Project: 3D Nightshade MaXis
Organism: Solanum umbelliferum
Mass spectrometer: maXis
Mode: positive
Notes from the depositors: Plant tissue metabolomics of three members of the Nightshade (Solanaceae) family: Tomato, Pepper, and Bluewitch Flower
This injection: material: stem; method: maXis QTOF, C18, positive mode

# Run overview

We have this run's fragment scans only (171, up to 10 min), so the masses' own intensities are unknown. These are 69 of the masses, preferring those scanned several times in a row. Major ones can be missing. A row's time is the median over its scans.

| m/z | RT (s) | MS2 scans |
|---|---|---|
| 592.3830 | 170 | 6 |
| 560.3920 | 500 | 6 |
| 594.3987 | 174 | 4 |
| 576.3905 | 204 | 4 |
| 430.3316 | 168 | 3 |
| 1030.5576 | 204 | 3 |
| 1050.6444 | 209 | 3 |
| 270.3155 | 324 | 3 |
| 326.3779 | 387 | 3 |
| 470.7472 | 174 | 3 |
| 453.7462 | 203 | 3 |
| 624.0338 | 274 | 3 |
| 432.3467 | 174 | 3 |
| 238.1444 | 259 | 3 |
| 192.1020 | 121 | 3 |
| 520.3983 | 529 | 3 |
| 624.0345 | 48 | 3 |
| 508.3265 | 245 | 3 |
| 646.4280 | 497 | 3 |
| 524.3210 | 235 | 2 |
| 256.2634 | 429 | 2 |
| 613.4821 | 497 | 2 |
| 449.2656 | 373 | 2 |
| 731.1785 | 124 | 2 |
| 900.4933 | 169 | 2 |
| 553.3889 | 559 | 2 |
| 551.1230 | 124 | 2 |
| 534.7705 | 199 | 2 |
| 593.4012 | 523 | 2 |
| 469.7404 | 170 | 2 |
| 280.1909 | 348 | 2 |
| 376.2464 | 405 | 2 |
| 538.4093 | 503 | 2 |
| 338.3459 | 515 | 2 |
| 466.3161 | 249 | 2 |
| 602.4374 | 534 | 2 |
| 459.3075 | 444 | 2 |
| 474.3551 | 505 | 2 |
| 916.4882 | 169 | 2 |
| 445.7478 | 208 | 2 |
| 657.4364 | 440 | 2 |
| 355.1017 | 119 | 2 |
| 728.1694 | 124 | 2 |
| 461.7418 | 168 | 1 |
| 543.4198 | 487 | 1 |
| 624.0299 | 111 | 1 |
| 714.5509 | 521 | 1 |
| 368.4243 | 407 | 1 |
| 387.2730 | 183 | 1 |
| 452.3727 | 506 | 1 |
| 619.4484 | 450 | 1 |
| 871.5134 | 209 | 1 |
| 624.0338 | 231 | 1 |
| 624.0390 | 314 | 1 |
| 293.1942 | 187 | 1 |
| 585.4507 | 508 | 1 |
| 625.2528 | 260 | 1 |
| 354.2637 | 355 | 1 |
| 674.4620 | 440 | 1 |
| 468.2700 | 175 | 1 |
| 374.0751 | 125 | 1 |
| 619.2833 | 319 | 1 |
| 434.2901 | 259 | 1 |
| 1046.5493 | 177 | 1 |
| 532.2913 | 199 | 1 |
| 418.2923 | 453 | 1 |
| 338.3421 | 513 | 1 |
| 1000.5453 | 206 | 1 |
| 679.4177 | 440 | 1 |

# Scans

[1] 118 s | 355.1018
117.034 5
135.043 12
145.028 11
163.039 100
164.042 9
[M+H]+ of Chlorogenic Acid (C16H18O9); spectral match. O=C(C=Cc1ccc(O)c(O)c1)OC1CC(O)(C(=O)O)CC(O)C1O The spectrum does not separate it from Cryptochlorogenic acid (O=C(C=Cc1ccc(O)c(O)c1)OC1C(O)CC(O)(C(=O)O)CC1O). Class: Organic oxygen compounds / Organooxygen compounds.
Peak formulas, by exact mass: 117.034 = C8H5O+; 135.043 = C8H7O2+; 145.028 = C9H5O2+; 163.039 = C9H7O3+

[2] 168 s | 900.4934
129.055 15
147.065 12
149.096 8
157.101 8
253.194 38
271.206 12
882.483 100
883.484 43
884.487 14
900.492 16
[M+H]+ of C45H73NO17; a weak lead is CC1CNC2(OC3CC4C5CC=C6CC(OC7OC(CO)C(O)C(OC8OC(CO)C(O)C(O)C8O)C7OC7OC(C)C(O)C(O)C7O)CCC6(C)C5CCC4(C)C3C2C)C(O)C1 or something close to it. Class: Steroids and steroid derivatives.
Peak formulas, by exact mass: 129.055 = C6H9O3+; 147.065 = C6H11O4+; 149.096 = C10H13O+; 157.101 = C12H13+; 253.194 = C19H25+; 271.206 = C19H27O+; 882.483 = C45H72NO16+; 900.492 = precursor

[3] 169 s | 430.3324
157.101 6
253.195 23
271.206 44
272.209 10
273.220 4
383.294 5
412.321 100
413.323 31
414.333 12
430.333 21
Likely formula C27H43NO3 ([M+H]+, ion C27H44NO3+). Class: Steroids and steroid derivatives.
Structure candidates for C27H43NO3 [M+H]+, most likely first: CC1CNC2(OC3CC4C5CC=C6CC(O)CCC6(C)C5CCC4(C)C3C2C)C(O)C1, p=0.08; CC1C2C(CC3C4CC=C5CC(O)CCC5(C)C4CCC32C)OC12CCC(CO)CN2, p=0.03; none of these, p=0.89
Peak formulas, by exact mass: 157.101 = C12H13+; 253.195 = C19H25+; 271.206 = C19H27O+; 273.220 = C19H29O+; 383.294 = C26H39O2+; 412.321 = C27H42NO2+; 430.333 = precursor

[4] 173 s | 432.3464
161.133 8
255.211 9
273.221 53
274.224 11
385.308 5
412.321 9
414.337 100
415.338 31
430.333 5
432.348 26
Likely formula C27H45NO3 ([M+H]+, ion C27H46NO3+). Class: Steroids and steroid derivatives.
Structure candidates for C27H45NO3 [M+H]+, most likely first: CC1CNC2(OC3CC4C5CCC6CC(O)CCC6(C)C5CCC4(C)C3C2C)C(O)C1, p=0.09; CC1CNC2C(C)C3C(CC4C5CCC6CC(O)CCC6(C)C5CCC43C)OC2(O)C1, p=0.04; CC1CNC2(CC1O)OC1CC3C4CCC5CC(O)CCC5(C)C4CCC3(C)C1C2C, p=0.04; none of these, p=0.83
Peak formulas, by exact mass: 161.133 = C12H17+; 255.211 = C19H27+; 273.221 = C19H29O+; 385.308 = C26H41O2+; 414.337 = C27H44NO2+; 432.348 = precursor

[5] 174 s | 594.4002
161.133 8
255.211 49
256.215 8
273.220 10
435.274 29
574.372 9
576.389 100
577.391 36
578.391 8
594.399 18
Likely formula C33H55NO8 ([M+H]+, ion C33H56NO8+). Class: Steroids and steroid derivatives.
Structure candidates for C33H55NO8 [M+H]+, most likely first: CC1CNC2(OC3CC4C5CCC6CC(OC7OC(CO)C(O)C(O)C7O)CCC6(C)C5CCC4(C)C3C2C)C(O)C1 (in silico), p=0.18; none of these, p=0.82
Peak formulas, by exact mass: 161.133 = C12H17+; 255.211 = C19H27+; 273.220 = C19H29O+; 435.274 = C25H39O6+; 576.389 = C33H54NO7+; 594.399 = precursor

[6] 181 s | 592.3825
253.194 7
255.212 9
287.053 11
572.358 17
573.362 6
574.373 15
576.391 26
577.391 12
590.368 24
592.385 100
Likely formula C33H53NO8 ([M+H]+, ion C33H54NO8+).

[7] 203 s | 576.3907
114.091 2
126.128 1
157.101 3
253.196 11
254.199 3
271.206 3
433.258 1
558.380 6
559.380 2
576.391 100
[M+H]+ of C33H53NO7; a weak lead is 3beta-{O-glucopyranosyloxy}-22alphaN-spirosol-5-ene, CC1CCC2(NC1)OC1CC3C4CC=C5CC(OC6OC(CO)C(O)C(O)C6O)CCC5(C)C4CCC3(C)C1C2C or something close to it. Class: Steroids and steroid derivatives.
Peak formulas, by exact mass: 114.091 = C6H12NO+; 126.128 = C8H16N+; 157.101 = C12H13+; 253.196 = C19H25+; 271.206 = C19H27O+; 433.258 = C25H37O6+; 558.380 = C33H52NO6+; 576.391 = precursor

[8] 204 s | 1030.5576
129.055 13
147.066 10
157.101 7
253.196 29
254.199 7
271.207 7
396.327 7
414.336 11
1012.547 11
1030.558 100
Likely formula C51H83NO20 ([M+H]+, ion C51H84NO20+). Class: Steroids and steroid derivatives.
Peak formulas, by exact mass: 129.055 = C6H9O3+; 147.066 = C6H11O4+; 157.101 = C12H13+; 253.196 = C19H25+; 271.207 = C19H27O+; 396.327 = C27H42NO+; 414.336 = C27H44NO2+; 1012.547 = C51H82NO19+; 1030.558 = precursor

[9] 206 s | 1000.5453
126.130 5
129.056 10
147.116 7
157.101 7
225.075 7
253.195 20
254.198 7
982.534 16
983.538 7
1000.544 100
[M+H]+ of C50H81NO19; a weak lead is CC1CCC2(NC1)OC1CC3C4CC=C5CC(OC6OC(CO)C(OC7OC(C)C(O)C(O)C7OC7OCC(O)C(O)C7O)C(O)C6OC6OC(C)C(O)C(O)C6O)CCC5(C)C4CCC3(C)C1C2C or something close to it. Class: Steroids and steroid derivatives.
Structure candidates for C50H81NO19 [M+H]+, most likely first: CC1CCC2(NC1)OC1CC3C4CC=C5CC(OC6OC(CO)C(OC7OC(C)C(O)C(O)C7OC7OCC(O)C(O)C7O)C(O)C6OC6OC(C)C(O)C(O)C6O)CCC5(C)C4CCC3(C)C1C2C, p=0.10; CC1CCC2(NC1)OC1CC3C4CC=C5CC(OC6OC(CO)C(OC7OC(C)C(O)C(O)C7O)C(OC7OCC(O)C(O)C7O)C6OC6OC(C)C(O)C(O)C6O)CCC5(C)C4CCC3(C)C1C2C, p=0.04; none of these, p=0.86
Peak formulas, by exact mass: 129.056 = C6H9O3+; 147.116 = C11H15+; 157.101 = C12H13+; 225.075 = C11H13O5+; 253.195 = C19H25+; 982.534 = C50H80NO18+; 1000.544 = precursor

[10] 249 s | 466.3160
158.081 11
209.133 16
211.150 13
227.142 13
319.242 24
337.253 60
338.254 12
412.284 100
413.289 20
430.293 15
[M+H]+ of C26H43NO6. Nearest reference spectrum glycocholic acid, CC(CCC(=O)NCC(=O)O)C1CCC2C3C(O)CC4CC(O)CCC4(C)C3CC(O)C12C; the fit is partial, so an isomer is as likely. Class: Lipids and lipid-like molecules > Steroids and steroid derivatives.
Peak formulas, by exact mass: 158.081 = C7H12NO3+; 209.133 = C16H17+; 211.150 = C16H19+; 227.142 = C16H19O+; 319.242 = C24H31+; 337.253 = C24H33O+; 412.284 = C26H38NO3+; 430.293 = C26H40NO4+

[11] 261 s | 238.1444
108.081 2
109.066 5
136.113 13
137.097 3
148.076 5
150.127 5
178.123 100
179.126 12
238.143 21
Likely formula C13H19NO3 ([M+H]+, ion C13H20NO3+).
Peak formulas, by exact mass: 136.113 = C9H14N+; 148.076 = C9H10NO+; 150.127 = C10H16N+; 178.123 = C11H16NO+; 238.143 = precursor

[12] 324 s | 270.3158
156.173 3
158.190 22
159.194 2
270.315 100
[M]+ of C18H40N, probably Dimethyldioctylammonium, CCCCCCCC[N+](C)(C)CCCCCCCC. Class: Organonitrogen compounds.
Structure candidates for C18H40N [M]+, most likely first: Dimethyldioctylammonium, CCCCCCCC[N+](C)(C)CCCCCCCC, p=0.83; none of these, p=0.17
Peak formulas, by exact mass: 158.190 = C10H24N+; 270.315 = precursor

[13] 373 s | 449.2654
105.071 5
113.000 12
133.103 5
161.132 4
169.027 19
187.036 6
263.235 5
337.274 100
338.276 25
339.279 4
[M+H]+ of C22H41O7P; a weak lead is CCCCCC=CCC=CCCCCCCCC(=O)OCC(O)COP(=O)(O)OC or something close to it. Class: Glycerophospholipids.
Peak formulas, by exact mass: 113.000 = CH6O4P+; 161.132 = C12H17+; 187.036 = C4H12O6P+; 337.274 = C21H37O3+

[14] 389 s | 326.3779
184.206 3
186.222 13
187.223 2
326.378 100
[M]+ of C22H48N: Didecyl-dimethylammonium, CCCCCCCCCC[N+](C)(C)CCCCCCCCCC, or an isomer much like it. Class: Organonitrogen compounds.
Peak formulas, by exact mass: 184.206 = C12H26N+; 186.222 = C12H28N+; 326.378 = precursor

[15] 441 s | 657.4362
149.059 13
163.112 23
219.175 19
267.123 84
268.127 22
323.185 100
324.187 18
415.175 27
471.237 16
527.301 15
Tentatively CC(C)(C)c1cc(CCC(=O)OCC(CO)(CO)COC(=O)CCc2cc(C(C)(C)C)c(O)c(C(C)(C)C)c2)cc(C(C)(C)C)c1O (C39H60O8, [M+H]+). Class: Benzene and substituted derivatives.
Structure candidates for C39H60O8 [M+H]+, most likely first: CC(C)(C)c1cc(CCC(=O)OCC(CO)(CO)COC(=O)CCc2cc(C(C)(C)C)c(O)c(C(C)(C)C)c2)cc(C(C)(C)C)c1O, p=0.65; CC(C)(C)c1cc(CCC(=O)OCC(C)(COC(=O)CCc2cc(C(C)(C)C)c(O)c(C(C)(C)C)c2)C(O)O)cc(C(C)(C)C)c1O, p=0.07; none of these, p=0.28
Peak formulas, by exact mass: 149.059 = C9H9O2+; 163.112 = C11H15O+; 219.175 = C15H23O+; 267.123 = C14H19O5+; 323.185 = C18H27O5+; 415.175 = C23H27O7+; 471.237 = C27H35O7+; 527.301 = C31H43O7+

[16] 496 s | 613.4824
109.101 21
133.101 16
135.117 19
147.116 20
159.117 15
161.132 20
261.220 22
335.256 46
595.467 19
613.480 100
Likely formula C39H64O5 ([M+H]+, ion C39H65O5+). Class: Glycerolipids.
Peak formulas, by exact mass: 109.101 = C8H13+; 133.101 = C10H13+; 135.117 = C10H15+; 147.116 = C11H15+; 159.117 = C12H15+; 161.132 = C12H17+; 261.220 = C18H29O+; 335.256 = C21H35O3+; 595.467 = C39H63O4+; 613.480 = precursor

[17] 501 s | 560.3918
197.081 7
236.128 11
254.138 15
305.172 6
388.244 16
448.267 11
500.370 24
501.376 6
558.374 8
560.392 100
Likely formula C31H55NO6 ([M+Na]+, ion C31H55NNaO6+).
Peak formulas, by exact mass: 197.081 = C10H13O4+; 236.128 = C13H18NO3+; 254.138 = C13H20NO4+; 388.244 = C21H35NNaO4+; 448.267 = C23H39NNaO6+; 500.370 = C29H51NNaO4+; 560.392 = precursor

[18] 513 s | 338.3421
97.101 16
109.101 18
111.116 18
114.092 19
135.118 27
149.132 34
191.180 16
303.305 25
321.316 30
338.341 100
[M+H]+ of FA 22:1 amide, C22H43NO.
Peak formulas, by exact mass: 97.101 = C7H13+; 109.101 = C8H13+; 111.116 = C8H15+; 114.092 = C6H12NO+; 135.118 = C10H15+; 149.132 = C11H17+; 303.305 = C22H39+; 321.316 = C22H41O+; 338.341 = precursor

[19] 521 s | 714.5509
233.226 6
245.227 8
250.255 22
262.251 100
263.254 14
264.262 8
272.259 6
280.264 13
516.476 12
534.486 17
Tentatively the lipid HexCer 34:2;O3 (C40H75NO9, [M+H]+).
Peak formulas, by exact mass: 233.226 = C17H29+; 245.227 = C18H29+; 262.251 = C18H32N+; 272.259 = C16H34NO2+; 280.264 = C18H34NO+; 516.476 = C34H62NO2+; 534.486 = C34H64NO3+

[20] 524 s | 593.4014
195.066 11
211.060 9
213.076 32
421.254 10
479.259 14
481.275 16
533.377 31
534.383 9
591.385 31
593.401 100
Tentatively tris(2-ethylhexyl) 2-acetyloxypropane-1,2,3-tricarboxylate, CCCCC(CC)COC(=O)CC(CC(=O)OCC(CC)CCCC)(OC(C)=O)C(=O)OCC(CC)CCCC (C32H58O8, [M+Na]+). Class: Carboxylic acids and derivatives.
Structure candidates for C32H58O8 [M+Na]+, most likely first: tris(2-ethylhexyl) 2-acetyloxypropane-1,2,3-tricarboxylate, CCCCC(CC)COC(=O)CC(CC(=O)OCC(CC)CCCC)(OC(C)=O)C(=O)OCC(CC)CCCC, p=0.57; CC(=O)OC(CC(=O)OCCCCCC(C)C)(CC(=O)OCCCCCC(C)C)C(=O)OCCCCCC(C)C, p=0.06; none of these, p=0.37
Peak formulas, by exact mass: 195.066 = C10H11O4+; 211.060 = C10H11O5+; 213.076 = C10H13O5+; 421.254 = C22H38NaO6+; 479.259 = C24H40NaO8+; 481.275 = C24H42NaO8+; 533.377 = C30H54NaO6+; 593.401 = precursor

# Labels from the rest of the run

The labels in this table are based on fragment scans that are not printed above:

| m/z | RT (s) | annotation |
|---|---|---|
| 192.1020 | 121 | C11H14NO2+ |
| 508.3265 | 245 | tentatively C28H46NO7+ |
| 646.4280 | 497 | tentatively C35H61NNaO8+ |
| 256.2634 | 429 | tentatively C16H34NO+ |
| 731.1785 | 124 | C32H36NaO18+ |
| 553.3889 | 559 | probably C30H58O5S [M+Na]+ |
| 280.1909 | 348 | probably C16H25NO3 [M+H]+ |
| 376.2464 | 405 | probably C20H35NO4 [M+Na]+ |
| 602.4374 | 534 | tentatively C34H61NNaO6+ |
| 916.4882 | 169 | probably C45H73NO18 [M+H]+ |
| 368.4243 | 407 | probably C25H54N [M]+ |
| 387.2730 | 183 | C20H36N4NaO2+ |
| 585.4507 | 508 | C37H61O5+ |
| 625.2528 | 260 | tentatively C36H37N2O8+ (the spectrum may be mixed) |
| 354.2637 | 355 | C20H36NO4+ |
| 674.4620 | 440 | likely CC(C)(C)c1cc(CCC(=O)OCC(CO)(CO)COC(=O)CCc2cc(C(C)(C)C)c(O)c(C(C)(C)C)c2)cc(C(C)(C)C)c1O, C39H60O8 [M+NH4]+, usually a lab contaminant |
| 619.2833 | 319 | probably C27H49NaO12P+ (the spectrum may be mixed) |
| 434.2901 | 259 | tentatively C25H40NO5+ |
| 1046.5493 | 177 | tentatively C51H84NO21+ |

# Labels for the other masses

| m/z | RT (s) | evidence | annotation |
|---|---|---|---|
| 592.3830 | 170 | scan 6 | probably C33H53NO8 [M+H]+ |
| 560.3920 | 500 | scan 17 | probably C31H55NO6 [M+Na]+ |
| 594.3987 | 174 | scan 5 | probably C33H55NO8 [M+H]+ |
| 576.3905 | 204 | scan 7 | tentatively 3beta-{O-glucopyranosyloxy}-22alphaN-spirosol-5-ene or an isomer, C33H53NO7 [M+H]+ |
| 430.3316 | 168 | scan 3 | probably C27H43NO3 [M+H]+ |
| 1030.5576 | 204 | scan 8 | probably C51H83NO20 [M+H]+ |
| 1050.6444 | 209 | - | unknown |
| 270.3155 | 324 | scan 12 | likely Dimethyldioctylammonium, C18H40N [M]+, usually a lab contaminant |
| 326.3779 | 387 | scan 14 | Didecyl-dimethylammonium or an isomer, C22H48N [M]+, usually a lab contaminant |
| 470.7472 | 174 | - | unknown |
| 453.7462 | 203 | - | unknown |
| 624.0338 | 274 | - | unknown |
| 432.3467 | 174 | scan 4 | probably C27H45NO3 [M+H]+ |
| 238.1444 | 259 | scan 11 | probably C13H19NO3 [M+H]+ |
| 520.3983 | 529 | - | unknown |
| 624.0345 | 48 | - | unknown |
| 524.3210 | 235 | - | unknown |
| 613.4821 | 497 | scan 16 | probably C39H64O5 [M+H]+ |
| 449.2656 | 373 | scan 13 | tentatively CCCCCC=CCC=CCCCCCCCC(=O)OCC(O)COP(=O)(O)OC or an isomer, C22H41O7P [M+H]+ |
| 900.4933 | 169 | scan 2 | tentatively CC1CNC2(OC3CC4C5CC=C6CC(OC7OC(CO)C(O)C(OC8OC(CO)C(O)C(O)C8O)C7OC7OC(C)C(O)C(O)C7O)CCC6(C)C5CCC4(C)C3C2C)C(O)C1 or an isomer, C45H73NO17 [M+H]+ |
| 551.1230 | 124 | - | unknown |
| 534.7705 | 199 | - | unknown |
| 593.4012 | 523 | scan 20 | tentatively tris(2-ethylhexyl) 2-acetyloxypropane-1,2,3-tricarboxylate, C32H58O8 [M+Na]+, usually a lab contaminant |
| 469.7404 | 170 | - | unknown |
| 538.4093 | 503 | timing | probably [M+H]+ of the molecule that gives 560.3920 (C31H55NO6) |
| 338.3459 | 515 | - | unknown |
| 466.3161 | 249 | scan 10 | tentatively glycocholic acid or an isomer, C26H43NO6 [M+H]+ |
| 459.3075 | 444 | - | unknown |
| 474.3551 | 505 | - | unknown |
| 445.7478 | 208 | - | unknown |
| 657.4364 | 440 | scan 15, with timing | probably [M+H]+ of the molecule that gives 674.4620 (C39H60O8), usually a lab contaminant |
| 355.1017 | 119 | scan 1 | putatively Chlorogenic Acid or an isomer, C16H18O9 [M+H]+ |
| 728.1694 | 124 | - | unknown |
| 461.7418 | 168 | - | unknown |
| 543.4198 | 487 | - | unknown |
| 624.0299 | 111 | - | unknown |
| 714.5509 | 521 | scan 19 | tentatively HexCer 34:2;O3, C40H75NO9 [M+H]+ |
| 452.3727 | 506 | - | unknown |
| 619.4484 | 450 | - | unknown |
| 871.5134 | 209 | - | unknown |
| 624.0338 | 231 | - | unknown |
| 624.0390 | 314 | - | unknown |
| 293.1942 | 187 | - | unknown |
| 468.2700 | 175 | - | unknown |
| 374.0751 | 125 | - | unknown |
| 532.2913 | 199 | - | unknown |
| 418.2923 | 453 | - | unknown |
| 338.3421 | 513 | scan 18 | FA 22:1 amide, C22H43NO [M+H]+, usually a lab contaminant |
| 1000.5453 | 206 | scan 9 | tentatively CC1CCC2(NC1)OC1CC3C4CC=C5CC(OC6OC(CO)C(OC7OC(C)C(O)C(O)C7OC7OCC(O)C(O)C7O)C(O)C6OC6OC(C)C(O)C(O)C6O)CCC5(C)C4CCC3(C)C1C2C or an isomer, C50H81NO19 [M+H]+ |
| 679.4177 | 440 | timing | probably [M+Na]+ of the molecule that gives 674.4620 (C39H60O8), usually a lab contaminant |

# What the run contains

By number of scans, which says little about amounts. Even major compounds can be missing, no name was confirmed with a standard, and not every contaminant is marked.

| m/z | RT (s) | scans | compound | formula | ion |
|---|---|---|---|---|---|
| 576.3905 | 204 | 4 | tentatively 3beta-{O-glucopyranosyloxy}-22alphaN-spirosol-5-ene or an isomer | C33H53NO7 | [M+H]+ |
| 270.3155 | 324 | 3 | likely Dimethyldioctylammonium, usually a lab contaminant | C18H40N | [M]+ |
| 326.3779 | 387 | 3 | Didecyl-dimethylammonium or an isomer, usually a lab contaminant | C22H48N | [M]+ |
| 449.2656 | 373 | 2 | tentatively CCCCCC=CCC=CCCCCCCCC(=O)OCC(O)COP(=O)(O)OC or an isomer | C22H41O7P | [M+H]+ |
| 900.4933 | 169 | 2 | tentatively CC1CNC2(OC3CC4C5CC=C6CC(OC7OC(CO)C(O)C(OC8OC(CO)C(O)C(O)C8O)C7OC7OC(C)C(O)C(O)C7O)CCC6(C)C5CCC4(C)C3C2C)C(O)C1 or an isomer | C45H73NO17 | [M+H]+ |
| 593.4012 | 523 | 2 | tentatively tris(2-ethylhexyl) 2-acetyloxypropane-1,2,3-tricarboxylate, usually a lab contaminant | C32H58O8 | [M+Na]+ |
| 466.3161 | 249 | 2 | tentatively glycocholic acid or an isomer | C26H43NO6 | [M+H]+ |
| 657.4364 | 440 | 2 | likely CC(C)(C)c1cc(CCC(=O)OCC(CO)(CO)COC(=O)CCc2cc(C(C)(C)C)c(O)c(C(C)(C)C)c2)cc(C(C)(C)C)c1O, usually a lab contaminant | C39H60O8 | probably [M+H]+ |
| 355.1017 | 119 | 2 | putatively Chlorogenic Acid or an isomer | C16H18O9 | [M+H]+ |
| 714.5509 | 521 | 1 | tentatively HexCer 34:2;O3 | C40H75NO9 | [M+H]+ |
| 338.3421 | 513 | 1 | FA 22:1 amide, usually a lab contaminant | C22H43NO | [M+H]+ |
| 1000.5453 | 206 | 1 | tentatively CC1CCC2(NC1)OC1CC3C4CC=C5CC(OC6OC(CO)C(OC7OC(C)C(O)C(O)C7OC7OCC(O)C(O)C7O)C(O)C6OC6OC(C)C(O)C(O)C6O)CCC5(C)C4CCC3(C)C1C2C or an isomer | C50H81NO19 | [M+H]+ |